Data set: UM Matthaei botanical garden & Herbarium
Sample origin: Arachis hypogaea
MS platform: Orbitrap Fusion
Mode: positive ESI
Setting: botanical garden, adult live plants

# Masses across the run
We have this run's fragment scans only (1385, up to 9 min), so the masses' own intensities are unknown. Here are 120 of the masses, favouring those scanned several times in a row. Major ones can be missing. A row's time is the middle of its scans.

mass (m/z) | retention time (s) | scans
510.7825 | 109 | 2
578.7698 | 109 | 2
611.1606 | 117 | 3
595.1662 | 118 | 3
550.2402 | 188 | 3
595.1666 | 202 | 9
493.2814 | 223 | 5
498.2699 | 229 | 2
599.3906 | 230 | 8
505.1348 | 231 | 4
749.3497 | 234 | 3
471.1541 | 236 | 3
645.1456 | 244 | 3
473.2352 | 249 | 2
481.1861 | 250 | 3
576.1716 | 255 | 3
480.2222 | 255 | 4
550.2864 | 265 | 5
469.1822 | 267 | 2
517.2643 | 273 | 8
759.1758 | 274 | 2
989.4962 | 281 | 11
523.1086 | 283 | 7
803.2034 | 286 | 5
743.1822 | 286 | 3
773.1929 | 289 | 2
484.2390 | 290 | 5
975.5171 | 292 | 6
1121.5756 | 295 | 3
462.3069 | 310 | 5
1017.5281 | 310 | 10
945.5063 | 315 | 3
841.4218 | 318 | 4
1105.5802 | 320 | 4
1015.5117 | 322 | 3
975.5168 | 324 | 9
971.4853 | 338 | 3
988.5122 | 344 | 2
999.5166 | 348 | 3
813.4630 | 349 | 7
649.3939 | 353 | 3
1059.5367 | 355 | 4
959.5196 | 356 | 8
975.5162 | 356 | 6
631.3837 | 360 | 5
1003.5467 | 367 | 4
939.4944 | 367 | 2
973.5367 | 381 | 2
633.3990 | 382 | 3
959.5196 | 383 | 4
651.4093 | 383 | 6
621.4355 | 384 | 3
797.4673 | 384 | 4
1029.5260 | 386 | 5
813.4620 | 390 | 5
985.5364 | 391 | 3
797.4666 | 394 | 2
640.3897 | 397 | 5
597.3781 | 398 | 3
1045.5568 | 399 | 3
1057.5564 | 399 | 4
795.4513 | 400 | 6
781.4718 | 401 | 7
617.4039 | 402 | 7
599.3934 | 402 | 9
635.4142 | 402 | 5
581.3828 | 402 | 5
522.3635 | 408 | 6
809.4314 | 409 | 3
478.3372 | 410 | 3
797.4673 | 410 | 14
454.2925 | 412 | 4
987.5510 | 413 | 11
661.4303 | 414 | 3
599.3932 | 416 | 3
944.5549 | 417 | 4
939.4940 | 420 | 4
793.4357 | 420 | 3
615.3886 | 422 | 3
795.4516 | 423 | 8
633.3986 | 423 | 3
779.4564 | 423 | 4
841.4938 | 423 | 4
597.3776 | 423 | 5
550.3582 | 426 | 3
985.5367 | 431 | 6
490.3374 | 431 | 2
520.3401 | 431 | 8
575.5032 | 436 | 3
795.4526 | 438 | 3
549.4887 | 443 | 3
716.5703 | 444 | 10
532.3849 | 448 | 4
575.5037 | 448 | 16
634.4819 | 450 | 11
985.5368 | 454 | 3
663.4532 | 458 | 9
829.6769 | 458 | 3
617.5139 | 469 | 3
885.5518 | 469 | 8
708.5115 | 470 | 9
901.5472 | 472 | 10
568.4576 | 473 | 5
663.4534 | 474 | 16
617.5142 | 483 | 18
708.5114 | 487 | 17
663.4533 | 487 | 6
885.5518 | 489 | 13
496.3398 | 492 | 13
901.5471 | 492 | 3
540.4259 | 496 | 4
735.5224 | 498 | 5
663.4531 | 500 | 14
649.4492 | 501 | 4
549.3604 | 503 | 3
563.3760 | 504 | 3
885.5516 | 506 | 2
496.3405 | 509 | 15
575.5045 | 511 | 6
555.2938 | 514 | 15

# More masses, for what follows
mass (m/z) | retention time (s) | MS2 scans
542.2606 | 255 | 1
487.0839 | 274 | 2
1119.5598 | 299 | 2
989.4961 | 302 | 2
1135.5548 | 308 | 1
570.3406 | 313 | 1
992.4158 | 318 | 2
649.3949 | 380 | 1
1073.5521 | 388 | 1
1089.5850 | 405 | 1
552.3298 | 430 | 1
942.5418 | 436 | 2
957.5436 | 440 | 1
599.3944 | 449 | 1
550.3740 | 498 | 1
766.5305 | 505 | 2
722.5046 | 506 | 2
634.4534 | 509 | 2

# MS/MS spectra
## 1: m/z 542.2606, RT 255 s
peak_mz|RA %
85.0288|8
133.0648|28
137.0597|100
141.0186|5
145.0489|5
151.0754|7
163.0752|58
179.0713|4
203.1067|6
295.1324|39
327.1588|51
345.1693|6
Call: Tentatively Secoisolariciresinol monoglucoside, COc1cc(CC(CO)C(COC2OC(CO)C(O)C(O)C2O)Cc2ccc(O)c(OC)c2)ccc1O or a related isomer (C26H36O11, [M+NH4]+). (p = 0.52). Class: Lignan glycosides.
Candidates for C26H36O11 [M+NH4]+, with the chance of each: 41% Secoisolariciresinol monoglucoside, COc1cc(CC(CO)C(COC2OC(CO)C(O)C(O)C2O)Cc2ccc(O)c(OC)c2)ccc1O; 11% COc1cc(CC(CO)C(CO)Cc2ccc(OC3OC(CO)C(O)C(O)C3O)c(OC)c2)ccc1O; 48% other
Peak formulas, by exact mass: 345.1693 C20H25O5+; 295.1324 C19H19O3+; 203.1067 C13H15O2+; 179.0713 C10H11O3+; 163.0752 C10H11O2+; 151.0754 C9H11O2+; 145.0489 C6H9O4+; 141.0186 C6H5O4+; 137.0597 C8H9O2+; 133.0648 C9H9O+; 85.0288 C4H5O2+

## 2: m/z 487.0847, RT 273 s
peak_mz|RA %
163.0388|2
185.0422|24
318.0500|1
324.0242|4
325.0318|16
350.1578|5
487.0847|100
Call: Tentatively Hyperoside, O=c1c(OC2OC(CO)C(O)C(O)C2O)c(-c2ccc(O)c(O)c2)oc2cc(O)cc(O)c12 or a related isomer (C21H20O12, [M+Na]+). (p = 0.63).
Peak formulas, by exact mass: 487.0847 C21H20NaO12+ (precursor); 325.0318 C15H10NaO7+; 324.0242 C15H9NaO7+•; 185.0422 C6H10NaO5+; 163.0388 C9H7O3+

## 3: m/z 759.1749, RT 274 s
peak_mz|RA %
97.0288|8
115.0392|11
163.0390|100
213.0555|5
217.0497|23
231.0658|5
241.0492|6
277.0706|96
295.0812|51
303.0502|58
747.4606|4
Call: Tentatively O=C(C=Cc1ccc(O)c(O)c1)OC1C(OCC2OC(Oc3c(-c4ccc(O)c(O)c4)oc4cc(O)cc(O)c4c3=O)C(O)C(O)C2O)OCC(O)C1O or a related isomer (C35H34O19, [M+H]+). (p = 0.52).
Peak formulas, by exact mass: 303.0502 C15H11O7+; 295.0812 C14H15O7+; 277.0706 C14H13O6+; 241.0492 C14H9O4+; 231.0658 C13H11O4+; 217.0497 C12H9O4+; 213.0555 C13H9O3+; 163.0390 C9H7O3+; 115.0392 C5H7O3+; 97.0288 C5H5O2+

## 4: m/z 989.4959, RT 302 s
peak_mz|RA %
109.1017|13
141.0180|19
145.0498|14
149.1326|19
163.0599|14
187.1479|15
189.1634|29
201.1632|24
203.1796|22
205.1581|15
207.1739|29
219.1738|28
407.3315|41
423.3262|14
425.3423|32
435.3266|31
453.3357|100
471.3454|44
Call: Tentatively CC1(C)CCC2(C(=O)OC3OC(CO)C(O)C(O)C3O)CCC3(C)C(=CCC4C5(C)CC(O)C(OC6OC(CO)C(O)C(OC7OC(C(=O)O)C(O)C(O)C7O)C6O)C(C)(CO)C5CCC43C)C2C1 or a related isomer (C48H76O21, [M+H]+). (p = 0.52).
Peak formulas, by exact mass: 471.3454 C30H47O4+; 453.3357 C30H45O3+; 435.3266 C30H43O2+; 425.3423 C29H45O2+; 423.3262 C29H43O2+; 407.3315 C29H43O+; 219.1738 C15H23O+; 207.1739 C14H23O+; 205.1581 C14H21O+; 203.1796 C15H23+; 201.1632 C15H21+; 187.1479 C14H19+; 163.0599 C6H11O5+; 149.1326 C11H17+; 145.0498 C6H9O4+; 141.0180 C6H5O4+; 109.1017 C8H13+

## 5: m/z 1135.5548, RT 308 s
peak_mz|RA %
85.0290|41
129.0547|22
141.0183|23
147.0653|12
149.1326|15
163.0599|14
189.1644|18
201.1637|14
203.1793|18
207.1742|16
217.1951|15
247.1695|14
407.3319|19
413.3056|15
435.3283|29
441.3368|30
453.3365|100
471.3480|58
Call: Tentatively CC1OC(OC2C(O)C(CO)OC(OC3C(O)C(OC4C(O)CC5(C)C(CCC6(C)C5CC=C5C7CC(C)(C)CCC7(C(=O)OC7OC(CO)C(O)C(O)C7O)CCC56C)C4(C)CO)OC(C(=O)O)C3O)C2O)C(O)C(O)C1O or a related isomer (C54H86O25, [M+H]+). (p = 0.52).
Peak formulas, by exact mass: 471.3480 C30H47O4+; 453.3365 C30H45O3+; 441.3368 C29H45O3+; 413.3056 C27H41O3+; 407.3319 C29H43O+; 247.1695 C16H23O2+; 217.1951 C16H25+; 207.1742 C14H23O+; 203.1793 C15H23+; 201.1637 C15H21+; 163.0599 C6H11O5+; 149.1326 C11H17+; 147.0653 C6H11O4+; 141.0183 C6H5O4+; 129.0547 C6H9O3+; 85.0290 C4H5O2+

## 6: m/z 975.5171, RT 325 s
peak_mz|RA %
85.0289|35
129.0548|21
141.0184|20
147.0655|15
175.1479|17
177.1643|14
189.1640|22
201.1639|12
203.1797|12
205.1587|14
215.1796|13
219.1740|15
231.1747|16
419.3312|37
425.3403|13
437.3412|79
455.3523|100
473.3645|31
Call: Tentatively CC1OC(OC2C(OC3C(OC4CCC5(C)C(CCC6(C)C5CC=C5C7CC(C)(CO)C(O)C(O)C7(C)CCC56C)C4(C)CO)OC(C(=O)O)C(O)C3O)OC(CO)C(O)C2O)C(O)C(O)C1O or a related isomer (C48H78O20, [M+H]+). (p = 0.52). Class: Prenol lipids.
Peak formulas, by exact mass: 473.3645 C30H49O4+; 455.3523 C30H47O3+; 437.3412 C30H45O2+; 425.3403 C29H45O2+; 419.3312 C30H43O+; 231.1747 C16H23O+; 219.1740 C15H23O+; 215.1796 C16H23+; 205.1587 C14H21O+; 203.1797 C15H23+; 201.1639 C15H21+; 177.1643 C13H21+; 175.1479 C13H19+; 147.0655 C6H11O4+; 141.0184 C6H5O4+; 129.0548 C6H9O3+; 85.0289 C4H5O2+

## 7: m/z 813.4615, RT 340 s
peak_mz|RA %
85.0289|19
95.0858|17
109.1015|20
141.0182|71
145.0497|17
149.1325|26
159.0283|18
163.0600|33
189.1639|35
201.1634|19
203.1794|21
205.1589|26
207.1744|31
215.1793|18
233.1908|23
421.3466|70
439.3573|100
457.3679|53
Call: Tentatively Kudzusaponin SA1, CC1(C)CC2C3=CCC4C5(C)CCC(OC6OC(C(=O)O)C(O)C(O)C6OC6OC(CO)C(O)C(O)C6O)C(C)(CO)C5CCC4(C)C3(C)CCC2(C)C(O)C1O or a related isomer (C42H68O15, [M+H]+). (p = 0.52).
Candidates for C42H68O15 [M+H]+, with the chance of each: 16% Kudzusaponin SA1, CC1(C)CC2C3=CCC4C5(C)CCC(OC6OC(C(=O)O)C(O)C(O)C6OC6OC(CO)C(O)C(O)C6O)C(C)(CO)C5CCC4(C)C3(C)CCC2(C)C(O)C1O; 84% other
Peak formulas, by exact mass: 457.3679 C30H49O3+; 439.3573 C30H47O2+; 421.3466 C30H45O+; 233.1908 C16H25O+; 215.1793 C16H23+; 207.1744 C14H23O+; 205.1589 C14H21O+; 203.1794 C15H23+; 201.1634 C15H21+; 163.0600 C6H11O5+; 159.0283 C6H7O5+; 149.1325 C11H17+; 145.0497 C6H9O4+; 141.0182 C6H5O4+; 109.1015 C8H13+; 95.0858 C7H11+; 85.0289 C4H5O2+

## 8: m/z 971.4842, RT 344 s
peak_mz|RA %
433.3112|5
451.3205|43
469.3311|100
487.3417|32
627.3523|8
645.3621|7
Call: Tentatively CC1OC(OC2C(OC3C(OC4CCC5(C)C(CCC6(C)C5CC=C5C7CC(C)(C(=O)O)CC(=O)C7(C)CCC56C)C4(C)CO)OC(C(=O)O)C(O)C3O)OC(CO)C(O)C2O)C(O)C(O)C1O or a related isomer (C48H74O20, [M+H]+). (p = 0.51).
Peak formulas, by exact mass: 645.3621 C36H53O10+; 627.3523 C36H51O9+; 487.3417 C30H47O5+; 469.3311 C30H45O4+; 451.3205 C30H43O3+; 433.3112 C30H41O2+

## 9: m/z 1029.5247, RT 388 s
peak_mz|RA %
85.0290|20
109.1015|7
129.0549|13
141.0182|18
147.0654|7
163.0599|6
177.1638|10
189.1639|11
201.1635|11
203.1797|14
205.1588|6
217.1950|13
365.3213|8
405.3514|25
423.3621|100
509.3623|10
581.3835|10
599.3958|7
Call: [M+H]+ of C51H80O21; probably Pisumsaponin I, CC1OC(OC2C(OC3C(OC4CCC5(C)C(CCC6(C)C5CC=C5C7CC(C)(C)CC(OC(=O)CC(=O)O)C7(C)CCC56C)C4(C)CO)OC(C(=O)O)C(O)C3O)OC(CO)C(O)C2O)C(O)C(O)C1O or a near isomer. (p = 0.84).
Candidates for C51H80O21 [M+H]+, with the chance of each: 8% Pisumsaponin I, CC1OC(OC2C(OC3C(OC4CCC5(C)C(CCC6(C)C5CC=C5C7CC(C)(C)CC(OC(=O)CC(=O)O)C7(C)CCC56C)C4(C)CO)OC(C(=O)O)C(O)C3O)OC(CO)C(O)C2O)C(O)C(O)C1O; 6% 3-(4'O-Malonyl)Rha(1-2)Gal(1-2)GluA-Soyasaponenol B( NMR), CC1OC(OC2C(OC3C(OC4CCC5(C)C(CCC6(C)C5CC=C5C7CC(C)(C)CC(O)C7(C)CCC56C)C4(C)CO)OC(C(=O)O)C(O)C3O)OC(CO)C(O)C2O)C(O)C(O)C1OC(=O)CC(=O)O; 86% other
Peak formulas, by exact mass: 599.3958 C36H55O7+; 581.3835 C36H53O6+; 509.3623 C33H49O4+; 423.3621 C30H47O+; 405.3514 C30H45+; 365.3213 C27H41+; 217.1950 C16H25+; 205.1588 C14H21O+; 203.1797 C15H23+; 201.1635 C15H21+; 177.1638 C13H21+; 163.0599 C6H11O5+; 147.0654 C6H11O4+; 141.0182 C6H5O4+; 129.0549 C6H9O3+; 109.1015 C8H13+; 85.0290 C4H5O2+

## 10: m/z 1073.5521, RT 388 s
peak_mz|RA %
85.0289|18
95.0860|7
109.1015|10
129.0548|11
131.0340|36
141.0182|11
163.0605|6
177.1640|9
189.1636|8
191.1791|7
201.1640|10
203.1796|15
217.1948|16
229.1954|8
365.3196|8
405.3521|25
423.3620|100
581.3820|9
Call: Tentatively CC1OC(OC2C(O)COC(OC3C(OC4CCC5(C)C(CCC6(C)C5CC=C5C7CC(C)(C)CCC7(C(=O)OC7OC(CO)C(O)C(O)C7O)CCC56C)C4(C)C)OC(C(=O)O)C(O)C3O)C2O)C(O)C(O)C1O or a related isomer (C53H84O22, [M+H]+). (p = 0.70).
Peak formulas, by exact mass: 423.3620 C30H47O+; 405.3521 C30H45+; 365.3196 C27H41+; 229.1954 C17H25+; 217.1948 C16H25+; 203.1796 C15H23+; 201.1640 C15H21+; 191.1791 C14H23+; 177.1640 C13H21+; 163.0605 C6H11O5+; 141.0182 C6H5O4+; 131.0340 C5H7O4+; 129.0548 C6H9O3+; 109.1015 C8H13+; 95.0860 C7H11+; 85.0289 C4H5O2+

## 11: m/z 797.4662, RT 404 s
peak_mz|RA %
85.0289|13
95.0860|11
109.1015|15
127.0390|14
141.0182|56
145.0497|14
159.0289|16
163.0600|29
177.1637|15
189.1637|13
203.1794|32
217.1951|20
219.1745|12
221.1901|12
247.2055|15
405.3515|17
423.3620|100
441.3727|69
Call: Tentatively Soyasaponin III, CC1(C)CC(O)C2(C)CCC3(C)C(=CCC4C5(C)CCC(OC6OC(C(=O)O)C(O)C(O)C6OC6OC(CO)C(O)C(O)C6O)C(C)(CO)C5CCC43C)C2C1 or a related isomer (C42H68O14, [M+H]+). (p = 0.67). Class: Prenol lipids.
Peak formulas, by exact mass: 441.3727 C30H49O2+; 423.3620 C30H47O+; 405.3515 C30H45+; 247.2055 C17H27O+; 221.1901 C15H25O+; 219.1745 C15H23O+; 217.1951 C16H25+; 203.1794 C15H23+; 177.1637 C13H21+; 163.0600 C6H11O5+; 159.0289 C6H7O5+; 145.0497 C6H9O4+; 141.0182 C6H5O4+; 127.0390 C6H7O3+; 109.1015 C8H13+; 95.0860 C7H11+; 85.0289 C4H5O2+

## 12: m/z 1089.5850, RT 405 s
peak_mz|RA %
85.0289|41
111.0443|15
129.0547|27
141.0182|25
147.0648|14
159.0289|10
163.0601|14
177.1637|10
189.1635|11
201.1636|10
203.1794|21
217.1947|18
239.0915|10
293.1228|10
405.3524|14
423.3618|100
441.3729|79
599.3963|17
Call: Tentatively CC1OC(OC2C(OC3C(OC4CCC5(C)C(CCC6(C)C5CC=C5C7CC(C)(C)CC(OC8OC(C)C(O)C(O)C8O)C7(C)CCC56C)C4(C)CO)OC(C(=O)O)C(O)C3O)OC(CO)C(O)C2O)C(O)C(O)C1O or a related isomer (C54H88O22, [M+H]+). (p = 0.52).
Peak formulas, by exact mass: 599.3963 C36H55O7+; 441.3729 C30H49O2+; 423.3618 C30H47O+; 405.3524 C30H45+; 293.1228 C12H21O8+; 239.0915 C12H15O5+; 217.1947 C16H25+; 203.1794 C15H23+; 201.1636 C15H21+; 177.1637 C13H21+; 163.0601 C6H11O5+; 159.0289 C6H7O5+; 147.0648 C6H11O4+; 141.0182 C6H5O4+; 129.0547 C6H9O3+; 111.0443 C6H7O2+; 85.0289 C4H5O2+

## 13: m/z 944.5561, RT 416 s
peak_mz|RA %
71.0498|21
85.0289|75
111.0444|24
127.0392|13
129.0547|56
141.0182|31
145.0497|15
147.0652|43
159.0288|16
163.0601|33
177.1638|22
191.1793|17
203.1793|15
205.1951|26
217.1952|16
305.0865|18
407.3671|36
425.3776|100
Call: Level 2: C48H78O17 | [M+NH4]+ | CC1OC(OC2C(OC3C(OC4CCC5(C)C(CCC6(C)C5CC=C5C7CC(C)(C)CC(O)C7(C)CCC56C)C4(C)C)OC(C(=O)O)C(O)C3O)OC(CO)C(O)C2O)C(O)C(O)C1O Regioisomers cannot be ruled out by MS2.
Peak formulas, by exact mass: 425.3776 C30H49O+; 407.3671 C30H47+; 305.0865 C12H17O9+; 217.1952 C16H25+; 205.1951 C15H25+; 203.1793 C15H23+; 191.1793 C14H23+; 177.1638 C13H21+; 163.0601 C6H11O5+; 159.0288 C6H7O5+; 147.0652 C6H11O4+; 145.0497 C6H9O4+; 141.0182 C6H5O4+; 129.0547 C6H9O3+; 127.0392 C6H7O3+; 111.0444 C6H7O2+; 85.0289 C4H5O2+; 71.0498 C4H7O+

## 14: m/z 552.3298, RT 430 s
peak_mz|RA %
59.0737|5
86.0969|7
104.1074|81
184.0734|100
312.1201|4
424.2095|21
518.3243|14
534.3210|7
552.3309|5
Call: Tentatively the lipid LPC 18:2;O2 (C26H50NO9P, [M+H]+). (p = 0.91).
Peak formulas, by exact mass: 552.3309 C26H51NO9P+ (precursor); 534.3210 C26H49NO8P+ (H2O lost); 424.2095 C18H35NO8P+; 312.1201 C11H23NO7P+; 184.0734 C5H15NO4P+; 104.1074 C5H14NO+; 86.0969 C5H12N+

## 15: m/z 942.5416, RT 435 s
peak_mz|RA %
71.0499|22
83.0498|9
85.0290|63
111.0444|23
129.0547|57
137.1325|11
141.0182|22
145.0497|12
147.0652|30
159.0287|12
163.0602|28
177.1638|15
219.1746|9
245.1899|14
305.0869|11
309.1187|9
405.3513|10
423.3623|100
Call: Tentatively CC1OC(OC2C(OC3C(OC4CCC5(C)C(CCC6(C)C5CC=C5C7CC(C)(C)CC(=O)C7(C)CCC56C)C4(C)C)OC(C(=O)O)C(O)C3O)OC(CO)C(O)C2O)C(O)C(O)C1O or a related isomer (C48H76O17, [M+NH4]+). (p = 0.52).
Candidates for C48H76O17 [M+NH4]+, with the chance of each: 31% CC1OC(OC2C(OC3C(OC4CCC5(C)C(CCC6(C)C5CC=C5C7CC(C)(C)CC(=O)C7(C)CCC56C)C4(C)C)OC(C(=O)O)C(O)C3O)OC(CO)C(O)C2O)C(O)C(O)C1O; 69% other
Peak formulas, by exact mass: 423.3623 C30H47O+; 405.3513 C30H45+; 309.1187 C12H21O9+; 305.0869 C12H17O9+; 245.1899 C17H25O+; 219.1746 C15H23O+; 177.1638 C13H21+; 163.0602 C6H11O5+; 159.0287 C6H7O5+; 147.0652 C6H11O4+; 145.0497 C6H9O4+; 141.0182 C6H5O4+; 137.1325 C10H17+; 129.0547 C6H9O3+; 111.0444 C6H7O2+; 85.0290 C4H5O2+; 83.0498 C5H7O+; 71.0499 C4H7O+

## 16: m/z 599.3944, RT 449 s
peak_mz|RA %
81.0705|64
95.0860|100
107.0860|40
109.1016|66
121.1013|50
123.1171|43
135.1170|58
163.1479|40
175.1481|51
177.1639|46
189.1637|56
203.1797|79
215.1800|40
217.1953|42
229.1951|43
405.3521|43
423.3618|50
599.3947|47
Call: Tentatively soyasapogenol B 3-O-beta-glucuronide, CC1(C)CC(O)C2(C)CCC3(C)C(=CCC4C5(C)CCC(OC6OC(C(=O)O)C(O)C(O)C6O)C(C)(CO)C5CCC43C)C2C1 or a related isomer (C36H58O9, [M+H-2H2O]+). (p = 0.51).
Candidates for C36H58O9 [M+H-2H2O]+, with the chance of each: 24% soyasapogenol B 3-O-beta-glucuronide, CC1(C)CC(O)C2(C)CCC3(C)C(=CCC4C5(C)CCC(OC6OC(C(=O)O)C(O)C(O)C6O)C(C)(CO)C5CCC43C)C2C1; 76% other
Peak formulas, by exact mass: 599.3947 C36H55O7+ (precursor); 423.3618 C30H47O+; 405.3521 C30H45+; 229.1951 C17H25+; 217.1953 C16H25+; 215.1800 C16H23+; 203.1797 C15H23+; 177.1639 C13H21+; 175.1481 C13H19+; 163.1479 C12H19+; 135.1170 C10H15+; 123.1171 C9H15+; 121.1013 C9H13+; 109.1016 C8H13+; 107.0860 C8H11+; 95.0860 C7H11+; 81.0705 C6H9+

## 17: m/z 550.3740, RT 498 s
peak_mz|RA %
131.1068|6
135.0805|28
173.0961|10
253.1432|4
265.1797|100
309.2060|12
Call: [M+NH4]+ of C31H48O7; best candidate, uncertain: CCCCOCCOCC(O)COc1ccc(C(C)(C)c2ccc(OCC(O)COCCCC)cc2)cc1. (p = 0.65).
Candidates for C31H48O7 [M+NH4]+, with the chance of each: 65% CCCCOCCOCC(O)COc1ccc(C(C)(C)c2ccc(OCC(O)COCCCC)cc2)cc1; 3% CC(C)COCCOCC(O)COc1ccc(C(C)(C)c2ccc(OCC(O)COCC(C)C)cc2)cc1 (in silico); 32% other
Peak formulas, by exact mass: 309.2060 C18H29O4+; 265.1797 C16H25O3+; 253.1432 C14H21O4+; 173.0961 C12H13O+; 135.0805 C9H11O+; 131.1068 C7H15O2+

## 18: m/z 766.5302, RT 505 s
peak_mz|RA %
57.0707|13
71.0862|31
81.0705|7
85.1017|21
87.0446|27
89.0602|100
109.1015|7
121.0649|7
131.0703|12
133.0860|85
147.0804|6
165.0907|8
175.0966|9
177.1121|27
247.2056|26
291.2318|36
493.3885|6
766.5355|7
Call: Tentatively CCCCCCCCCc1ccc(OCCOCCOCCOCCOCCOCCOCCOCCOCCOCCOCCOCCO)cc1 or a related isomer (C39H72O13, [M+NH4]+). (p = 0.52).
Candidates for C39H72O13 [M+NH4]+, with the chance of each: 33% CCCCCCCCCc1ccc(OCCOCCOCCOCCOCCOCCOCCOCCOCCOCCOCCOCCO)cc1; 4% CCCCCCC(C)(C)c1ccc(OCCOCCOCCOCCOCCOCCOCCOCCOCCOCCOCCOCCO)cc1; 63% other
Peak formulas, by exact mass: 766.5355 C39H76NO13+ (precursor); 291.2318 C19H31O2+; 247.2056 C17H27O+; 177.1121 C8H17O4+; 175.0966 C8H15O4+; 165.0907 C10H13O2+; 147.0804 C10H11O+; 133.0860 C6H13O3+; 131.0703 C6H11O3+; 121.0649 C8H9O+; 109.1015 C8H13+; 89.0602 C4H9O2+; 87.0446 C4H7O2+; 85.1017 C6H13+; 81.0705 C6H9+; 71.0862 C5H11+; 57.0707 C4H9+

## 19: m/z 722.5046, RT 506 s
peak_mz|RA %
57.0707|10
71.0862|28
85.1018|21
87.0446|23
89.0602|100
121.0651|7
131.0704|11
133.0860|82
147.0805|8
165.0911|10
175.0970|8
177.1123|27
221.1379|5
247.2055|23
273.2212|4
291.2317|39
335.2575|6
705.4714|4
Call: Tentatively CCCCCCCCCc1ccc(OCCOCCOCCOCCOCCOCCOCCOCCOCCOCCOCCO)cc1 or a related isomer (C37H68O12, [M+NH4]+). (p = 0.52).
Candidates for C37H68O12 [M+NH4]+, with the chance of each: 37% CCCCCCCCCc1ccc(OCCOCCOCCOCCOCCOCCOCCOCCOCCOCCOCCO)cc1; 11% CCCCCCC(C)(C)c1ccc(OCCOCCOCCOCCOCCOCCOCCOCCOCCOCCOCCO)cc1; 6% CCC(C)CCC(CC)c1ccc(OCCOCCOCCOCCOCCOCCOCCOCCOCCOCCOCCO)cc1; 46% other
Peak formulas, by exact mass: 335.2575 C21H35O3+; 291.2317 C19H31O2+; 273.2212 C19H29O+; 247.2055 C17H27O+; 221.1379 C10H21O5+; 177.1123 C8H17O4+; 175.0970 C8H15O4+; 165.0911 C10H13O2+; 147.0805 C10H11O+; 133.0860 C6H13O3+; 131.0704 C6H11O3+; 121.0651 C8H9O+; 89.0602 C4H9O2+; 87.0446 C4H7O2+; 85.1018 C6H13+; 71.0862 C5H11+; 57.0707 C4H9+

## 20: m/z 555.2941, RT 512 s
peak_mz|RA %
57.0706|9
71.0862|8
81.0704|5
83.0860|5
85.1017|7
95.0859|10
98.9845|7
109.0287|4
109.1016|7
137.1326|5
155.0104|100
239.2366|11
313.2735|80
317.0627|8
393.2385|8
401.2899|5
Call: [M+H-H2O]+ of LPI 16:0, C25H49O12P. (p = 0.91).
Peak formulas, by exact mass: 401.2899 C22H41O6+; 317.0627 C9H18O10P+; 313.2735 C19H37O3+; 239.2366 C16H31O+; 155.0104 C3H8O5P+; 137.1326 C10H17+; 109.1016 C8H13+; 109.0287 C6H5O2+; 98.9845 H4O4P+; 95.0859 C7H11+; 85.1017 C6H13+; 83.0860 C6H11+; 81.0704 C6H9+; 71.0862 C5H11+; 57.0706 C4H9+

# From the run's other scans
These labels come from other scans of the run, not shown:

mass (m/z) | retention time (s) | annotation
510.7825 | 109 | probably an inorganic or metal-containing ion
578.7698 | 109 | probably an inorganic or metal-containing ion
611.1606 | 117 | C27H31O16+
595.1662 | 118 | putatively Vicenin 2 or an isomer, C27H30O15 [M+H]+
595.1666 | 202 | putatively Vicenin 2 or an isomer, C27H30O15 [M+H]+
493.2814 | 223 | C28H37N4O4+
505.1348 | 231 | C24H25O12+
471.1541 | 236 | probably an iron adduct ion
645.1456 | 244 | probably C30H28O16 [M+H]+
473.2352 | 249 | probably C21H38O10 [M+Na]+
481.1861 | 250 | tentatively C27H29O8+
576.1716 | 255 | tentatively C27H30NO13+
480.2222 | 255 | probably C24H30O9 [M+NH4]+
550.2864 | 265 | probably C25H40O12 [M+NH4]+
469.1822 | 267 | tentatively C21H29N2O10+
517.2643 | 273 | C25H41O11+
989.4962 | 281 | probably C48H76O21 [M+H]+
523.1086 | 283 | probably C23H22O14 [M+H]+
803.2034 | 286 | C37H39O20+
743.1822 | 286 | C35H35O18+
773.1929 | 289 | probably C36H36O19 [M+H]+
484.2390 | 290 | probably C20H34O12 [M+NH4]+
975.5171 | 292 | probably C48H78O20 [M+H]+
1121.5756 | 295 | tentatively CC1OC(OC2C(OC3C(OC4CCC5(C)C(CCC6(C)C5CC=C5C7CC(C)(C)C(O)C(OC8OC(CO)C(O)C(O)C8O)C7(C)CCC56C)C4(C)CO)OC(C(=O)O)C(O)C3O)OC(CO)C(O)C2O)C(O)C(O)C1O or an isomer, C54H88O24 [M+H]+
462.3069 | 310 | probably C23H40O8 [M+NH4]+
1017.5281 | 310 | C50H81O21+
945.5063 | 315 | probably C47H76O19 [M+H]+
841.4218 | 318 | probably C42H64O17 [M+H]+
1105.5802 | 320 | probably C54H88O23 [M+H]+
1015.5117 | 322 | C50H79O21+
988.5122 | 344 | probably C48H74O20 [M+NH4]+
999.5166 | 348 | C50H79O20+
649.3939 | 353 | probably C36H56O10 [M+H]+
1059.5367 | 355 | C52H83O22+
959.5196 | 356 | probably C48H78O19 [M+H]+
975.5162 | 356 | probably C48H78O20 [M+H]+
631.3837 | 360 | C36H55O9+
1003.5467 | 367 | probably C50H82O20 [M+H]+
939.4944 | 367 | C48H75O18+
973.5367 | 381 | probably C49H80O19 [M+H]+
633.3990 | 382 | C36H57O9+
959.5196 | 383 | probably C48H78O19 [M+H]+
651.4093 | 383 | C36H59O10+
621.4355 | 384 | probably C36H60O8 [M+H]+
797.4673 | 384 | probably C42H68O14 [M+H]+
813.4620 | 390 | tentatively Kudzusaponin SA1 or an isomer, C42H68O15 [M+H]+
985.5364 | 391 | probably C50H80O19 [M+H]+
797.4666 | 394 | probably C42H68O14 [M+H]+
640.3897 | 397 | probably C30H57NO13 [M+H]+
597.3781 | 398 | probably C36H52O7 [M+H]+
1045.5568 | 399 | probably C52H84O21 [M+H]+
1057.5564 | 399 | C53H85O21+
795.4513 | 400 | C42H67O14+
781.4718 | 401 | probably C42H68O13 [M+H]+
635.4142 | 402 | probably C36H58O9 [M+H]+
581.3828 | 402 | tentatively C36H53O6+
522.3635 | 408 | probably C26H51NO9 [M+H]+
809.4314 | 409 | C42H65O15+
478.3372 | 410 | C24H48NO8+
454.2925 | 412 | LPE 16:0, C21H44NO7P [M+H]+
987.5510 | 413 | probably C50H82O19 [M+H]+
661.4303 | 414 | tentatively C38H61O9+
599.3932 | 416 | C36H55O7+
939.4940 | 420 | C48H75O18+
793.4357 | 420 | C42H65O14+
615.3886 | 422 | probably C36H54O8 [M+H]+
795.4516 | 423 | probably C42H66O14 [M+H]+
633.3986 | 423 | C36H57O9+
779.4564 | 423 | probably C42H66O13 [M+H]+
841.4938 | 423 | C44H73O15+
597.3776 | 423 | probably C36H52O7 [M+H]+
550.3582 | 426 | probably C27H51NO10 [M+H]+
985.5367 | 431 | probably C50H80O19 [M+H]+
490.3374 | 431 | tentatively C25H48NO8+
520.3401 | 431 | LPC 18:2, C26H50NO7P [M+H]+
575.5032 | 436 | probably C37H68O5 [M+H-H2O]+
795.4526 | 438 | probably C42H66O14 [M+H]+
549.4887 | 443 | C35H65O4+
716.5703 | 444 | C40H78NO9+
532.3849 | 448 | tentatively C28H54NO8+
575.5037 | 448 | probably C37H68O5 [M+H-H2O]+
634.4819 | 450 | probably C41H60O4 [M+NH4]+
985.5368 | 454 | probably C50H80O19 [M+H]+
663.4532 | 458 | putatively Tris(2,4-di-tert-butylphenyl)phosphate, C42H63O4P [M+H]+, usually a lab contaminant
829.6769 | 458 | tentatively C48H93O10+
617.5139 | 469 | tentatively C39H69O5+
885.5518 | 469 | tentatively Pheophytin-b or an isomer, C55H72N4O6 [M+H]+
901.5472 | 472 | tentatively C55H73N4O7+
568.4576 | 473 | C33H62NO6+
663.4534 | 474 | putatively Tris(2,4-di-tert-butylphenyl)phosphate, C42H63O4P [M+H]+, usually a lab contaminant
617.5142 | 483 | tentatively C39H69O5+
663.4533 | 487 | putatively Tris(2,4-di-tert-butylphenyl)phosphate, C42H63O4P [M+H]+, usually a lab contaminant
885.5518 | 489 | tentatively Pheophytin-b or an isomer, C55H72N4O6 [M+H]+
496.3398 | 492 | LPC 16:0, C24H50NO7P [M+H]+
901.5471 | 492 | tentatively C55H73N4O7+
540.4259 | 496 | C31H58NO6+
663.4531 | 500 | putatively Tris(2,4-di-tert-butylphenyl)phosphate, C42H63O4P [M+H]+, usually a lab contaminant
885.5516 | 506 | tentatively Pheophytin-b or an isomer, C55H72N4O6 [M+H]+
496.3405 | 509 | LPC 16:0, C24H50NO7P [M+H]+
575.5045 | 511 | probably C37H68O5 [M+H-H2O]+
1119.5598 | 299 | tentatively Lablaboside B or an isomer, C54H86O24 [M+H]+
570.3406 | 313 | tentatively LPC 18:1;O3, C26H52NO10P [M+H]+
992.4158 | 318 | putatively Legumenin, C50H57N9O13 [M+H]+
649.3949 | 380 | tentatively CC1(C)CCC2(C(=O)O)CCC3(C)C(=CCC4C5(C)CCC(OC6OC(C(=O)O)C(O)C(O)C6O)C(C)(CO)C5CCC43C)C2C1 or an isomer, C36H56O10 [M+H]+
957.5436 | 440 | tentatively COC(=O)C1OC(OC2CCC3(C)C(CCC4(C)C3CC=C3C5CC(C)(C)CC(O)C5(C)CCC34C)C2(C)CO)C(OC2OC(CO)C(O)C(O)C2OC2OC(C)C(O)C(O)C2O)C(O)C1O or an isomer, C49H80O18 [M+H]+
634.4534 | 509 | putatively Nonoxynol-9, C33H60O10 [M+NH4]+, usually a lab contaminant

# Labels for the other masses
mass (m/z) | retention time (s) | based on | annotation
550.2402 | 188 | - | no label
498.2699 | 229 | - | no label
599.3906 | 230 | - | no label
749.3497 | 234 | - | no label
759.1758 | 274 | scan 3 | tentatively O=C(C=Cc1ccc(O)c(O)c1)OC1C(OCC2OC(Oc3c(-c4ccc(O)c(O)c4)oc4cc(O)cc(O)c4c3=O)C(O)C(O)C2O)OCC(O)C1O or an isomer, C35H34O19 [M+H]+
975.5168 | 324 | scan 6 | tentatively CC1OC(OC2C(OC3C(OC4CCC5(C)C(CCC6(C)C5CC=C5C7CC(C)(CO)C(O)C(O)C7(C)CCC56C)C4(C)CO)OC(C(=O)O)C(O)C3O)OC(CO)C(O)C2O)C(O)C(O)C1O or an isomer, C48H78O20 [M+H]+
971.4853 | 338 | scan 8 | tentatively CC1OC(OC2C(OC3C(OC4CCC5(C)C(CCC6(C)C5CC=C5C7CC(C)(C(=O)O)CC(=O)C7(C)CCC56C)C4(C)CO)OC(C(=O)O)C(O)C3O)OC(CO)C(O)C2O)C(O)C(O)C1O or an isomer, C48H74O20 [M+H]+
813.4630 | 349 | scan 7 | tentatively Kudzusaponin SA1 or an isomer, C42H68O15 [M+H]+
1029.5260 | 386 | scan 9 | likely Pisumsaponin I or an isomer, C51H80O21 [M+H]+
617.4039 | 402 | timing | probably [M+H-H2O]+ of the molecule that gives 635.4142 (C36H58O9)
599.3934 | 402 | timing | probably [M+H-2H2O]+ of the molecule that gives 635.4142 (C36H58O9)
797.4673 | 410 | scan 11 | tentatively Soyasaponin III or an isomer, C42H68O14 [M+H]+
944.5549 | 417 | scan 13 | putatively CC1OC(OC2C(OC3C(OC4CCC5(C)C(CCC6(C)C5CC=C5C7CC(C)(C)CC(O)C7(C)CCC56C)C4(C)C)OC(C(=O)O)C(O)C3O)OC(CO)C(O)C2O)C(O)C(O)C1O or an isomer, C48H78O17 [M+NH4]+
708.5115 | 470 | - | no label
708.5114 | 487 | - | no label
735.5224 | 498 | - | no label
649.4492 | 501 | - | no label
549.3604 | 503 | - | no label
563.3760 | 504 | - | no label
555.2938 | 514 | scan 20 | LPI 16:0, C25H49O12P [M+H-H2O]+
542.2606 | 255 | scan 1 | tentatively Secoisolariciresinol monoglucoside or an isomer, C26H36O11 [M+NH4]+
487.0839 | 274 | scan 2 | tentatively Hyperoside or an isomer, C21H20O12 [M+Na]+
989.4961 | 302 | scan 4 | tentatively CC1(C)CCC2(C(=O)OC3OC(CO)C(O)C(O)C3O)CCC3(C)C(=CCC4C5(C)CC(O)C(OC6OC(CO)C(O)C(OC7OC(C(=O)O)C(O)C(O)C7O)C6O)C(C)(CO)C5CCC43C)C2C1 or an isomer, C48H76O21 [M+H]+
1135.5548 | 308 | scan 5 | tentatively CC1OC(OC2C(O)C(CO)OC(OC3C(O)C(OC4C(O)CC5(C)C(CCC6(C)C5CC=C5C7CC(C)(C)CCC7(C(=O)OC7OC(CO)C(O)C(O)C7O)CCC56C)C4(C)CO)OC(C(=O)O)C3O)C2O)C(O)C(O)C1O or an isomer, C54H86O25 [M+H]+
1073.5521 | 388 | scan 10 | tentatively CC1OC(OC2C(O)COC(OC3C(OC4CCC5(C)C(CCC6(C)C5CC=C5C7CC(C)(C)CCC7(C(=O)OC7OC(CO)C(O)C(O)C7O)CCC56C)C4(C)C)OC(C(=O)O)C(O)C3O)C2O)C(O)C(O)C1O or an isomer, C53H84O22 [M+H]+
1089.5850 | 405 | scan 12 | tentatively CC1OC(OC2C(OC3C(OC4CCC5(C)C(CCC6(C)C5CC=C5C7CC(C)(C)CC(OC8OC(C)C(O)C(O)C8O)C7(C)CCC56C)C4(C)CO)OC(C(=O)O)C(O)C3O)OC(CO)C(O)C2O)C(O)C(O)C1O or an isomer, C54H88O22 [M+H]+
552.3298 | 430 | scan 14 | tentatively LPC 18:2;O2, C26H50NO9P [M+H]+
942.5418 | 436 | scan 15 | tentatively CC1OC(OC2C(OC3C(OC4CCC5(C)C(CCC6(C)C5CC=C5C7CC(C)(C)CC(=O)C7(C)CCC56C)C4(C)C)OC(C(=O)O)C(O)C3O)OC(CO)C(O)C2O)C(O)C(O)C1O or an isomer, C48H76O17 [M+NH4]+
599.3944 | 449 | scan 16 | tentatively soyasapogenol B 3-O-beta-glucuronide or an isomer, C36H58O9 [M+H-2H2O]+
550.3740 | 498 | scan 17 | tentatively CCCCOCCOCC(O)COc1ccc(C(C)(C)c2ccc(OCC(O)COCCCC)cc2)cc1, C31H48O7 [M+NH4]+, usually a lab contaminant
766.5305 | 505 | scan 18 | tentatively CCCCCCCCCc1ccc(OCCOCCOCCOCCOCCOCCOCCOCCOCCOCCOCCOCCO)cc1 or an isomer, C39H72O13 [M+NH4]+, usually a lab contaminant
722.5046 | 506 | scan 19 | tentatively CCCCCCCCCc1ccc(OCCOCCOCCOCCOCCOCCOCCOCCOCCOCCOCCO)cc1 or an isomer, C37H68O12 [M+NH4]+, usually a lab contaminant

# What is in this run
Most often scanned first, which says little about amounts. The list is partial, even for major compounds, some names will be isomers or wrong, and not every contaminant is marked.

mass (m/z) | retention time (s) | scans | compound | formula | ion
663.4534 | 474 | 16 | putatively Tris(2,4-di-tert-butylphenyl)phosphate, usually a lab contaminant | C42H63O4P | [M+H]+
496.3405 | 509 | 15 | LPC 16:0 | C24H50NO7P | [M+H]+
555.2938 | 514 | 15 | LPI 16:0 | C25H49O12P | [M+H-H2O]+
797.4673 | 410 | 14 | tentatively Soyasaponin III or an isomer | C42H68O14 | [M+H]+
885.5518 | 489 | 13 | tentatively Pheophytin-b or an isomer | C55H72N4O6 | [M+H]+
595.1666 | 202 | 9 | putatively Vicenin 2 or an isomer | C27H30O15 | [M+H]+
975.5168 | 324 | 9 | tentatively CC1OC(OC2C(OC3C(OC4CCC5(C)C(CCC6(C)C5CC=C5C7CC(C)(CO)C(O)C(O)C7(C)CCC56C)C4(C)CO)OC(C(=O)O)C(O)C3O)OC(CO)C(O)C2O)C(O)C(O)C1O or an isomer | C48H78O20 | [M+H]+
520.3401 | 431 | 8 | LPC 18:2 | C26H50NO7P | [M+H]+
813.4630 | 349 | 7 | tentatively Kudzusaponin SA1 or an isomer | C42H68O15 | [M+H]+
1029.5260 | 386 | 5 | likely Pisumsaponin I or an isomer | C51H80O21 | [M+H]+
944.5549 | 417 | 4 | putatively CC1OC(OC2C(OC3C(OC4CCC5(C)C(CCC6(C)C5CC=C5C7CC(C)(C)CC(O)C7(C)CCC56C)C4(C)C)OC(C(=O)O)C(O)C3O)OC(CO)C(O)C2O)C(O)C(O)C1O or an isomer | C48H78O17 | [M+NH4]+
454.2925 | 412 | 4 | LPE 16:0 | C21H44NO7P | [M+H]+
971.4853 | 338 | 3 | tentatively CC1OC(OC2C(OC3C(OC4CCC5(C)C(CCC6(C)C5CC=C5C7CC(C)(C(=O)O)CC(=O)C7(C)CCC56C)C4(C)CO)OC(C(=O)O)C(O)C3O)OC(CO)C(O)C2O)C(O)C(O)C1O or an isomer | C48H74O20 | [M+H]+
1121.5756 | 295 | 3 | tentatively CC1OC(OC2C(OC3C(OC4CCC5(C)C(CCC6(C)C5CC=C5C7CC(C)(C)C(O)C(OC8OC(CO)C(O)C(O)C8O)C7(C)CCC56C)C4(C)CO)OC(C(=O)O)C(O)C3O)OC(CO)C(O)C2O)C(O)C(O)C1O or an isomer | C54H88O24 | [M+H]+
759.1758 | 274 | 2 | tentatively O=C(C=Cc1ccc(O)c(O)c1)OC1C(OCC2OC(Oc3c(-c4ccc(O)c(O)c4)oc4cc(O)cc(O)c4c3=O)C(O)C(O)C2O)OCC(O)C1O or an isomer | C35H34O19 | [M+H]+
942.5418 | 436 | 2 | tentatively CC1OC(OC2C(OC3C(OC4CCC5(C)C(CCC6(C)C5CC=C5C7CC(C)(C)CC(=O)C7(C)CCC56C)C4(C)C)OC(C(=O)O)C(O)C3O)OC(CO)C(O)C2O)C(O)C(O)C1O or an isomer | C48H76O17 | [M+NH4]+
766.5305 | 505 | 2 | tentatively CCCCCCCCCc1ccc(OCCOCCOCCOCCOCCOCCOCCOCCOCCOCCOCCOCCO)cc1 or an isomer, usually a lab contaminant | C39H72O13 | [M+NH4]+
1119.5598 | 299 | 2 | tentatively Lablaboside B or an isomer | C54H86O24 | [M+H]+
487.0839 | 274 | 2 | tentatively Hyperoside or an isomer | C21H20O12 | [M+Na]+
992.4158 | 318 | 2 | putatively Legumenin | C50H57N9O13 | [M+H]+
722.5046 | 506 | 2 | tentatively CCCCCCCCCc1ccc(OCCOCCOCCOCCOCCOCCOCCOCCOCCOCCOCCO)cc1 or an isomer, usually a lab contaminant | C37H68O12 | [M+NH4]+
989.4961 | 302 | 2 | tentatively CC1(C)CCC2(C(=O)OC3OC(CO)C(O)C(O)C3O)CCC3(C)C(=CCC4C5(C)CC(O)C(OC6OC(CO)C(O)C(OC7OC(C(=O)O)C(O)C(O)C7O)C6O)C(C)(CO)C5CCC43C)C2C1 or an isomer | C48H76O21 | [M+H]+
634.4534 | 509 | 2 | putatively Nonoxynol-9, usually a lab contaminant | C33H60O10 | [M+NH4]+
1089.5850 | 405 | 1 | tentatively CC1OC(OC2C(OC3C(OC4CCC5(C)C(CCC6(C)C5CC=C5C7CC(C)(C)CC(OC8OC(C)C(O)C(O)C8O)C7(C)CCC56C)C4(C)CO)OC(C(=O)O)C(O)C3O)OC(CO)C(O)C2O)C(O)C(O)C1O or an isomer | C54H88O22 | [M+H]+
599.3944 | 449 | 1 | tentatively soyasapogenol B 3-O-beta-glucuronide or an isomer | C36H58O9 | [M+H-2H2O]+
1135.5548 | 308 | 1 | tentatively CC1OC(OC2C(O)C(CO)OC(OC3C(O)C(OC4C(O)CC5(C)C(CCC6(C)C5CC=C5C7CC(C)(C)CCC7(C(=O)OC7OC(CO)C(O)C(O)C7O)CCC56C)C4(C)CO)OC(C(=O)O)C3O)C2O)C(O)C(O)C1O or an isomer | C54H86O25 | [M+H]+
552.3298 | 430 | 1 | tentatively LPC 18:2;O2 | C26H50NO9P | [M+H]+
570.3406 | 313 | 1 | tentatively LPC 18:1;O3 | C26H52NO10P | [M+H]+
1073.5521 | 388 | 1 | tentatively CC1OC(OC2C(O)COC(OC3C(OC4CCC5(C)C(CCC6(C)C5CC=C5C7CC(C)(C)CCC7(C(=O)OC7OC(CO)C(O)C(O)C7O)CCC56C)C4(C)C)OC(C(=O)O)C(O)C3O)C2O)C(O)C(O)C1O or an isomer | C53H84O22 | [M+H]+
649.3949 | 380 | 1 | tentatively CC1(C)CCC2(C(=O)O)CCC3(C)C(=CCC4C5(C)CCC(OC6OC(C(=O)O)C(O)C(O)C6O)C(C)(CO)C5CCC43C)C2C1 or an isomer | C36H56O10 | [M+H]+
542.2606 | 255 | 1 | tentatively Secoisolariciresinol monoglucoside or an isomer | C26H36O11 | [M+NH4]+
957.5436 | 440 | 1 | tentatively COC(=O)C1OC(OC2CCC3(C)C(CCC4(C)C3CC=C3C5CC(C)(C)CC(O)C5(C)CCC34C)C2(C)CO)C(OC2OC(CO)C(O)C(O)C2OC2OC(C)C(O)C(O)C2O)C(O)C1O or an isomer | C49H80O18 | [M+H]+
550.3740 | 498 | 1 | tentatively CCCCOCCOCC(O)COc1ccc(C(C)(C)c2ccc(OCC(O)COCCCC)cc2)cc1, usually a lab contaminant | C31H48O7 | [M+NH4]+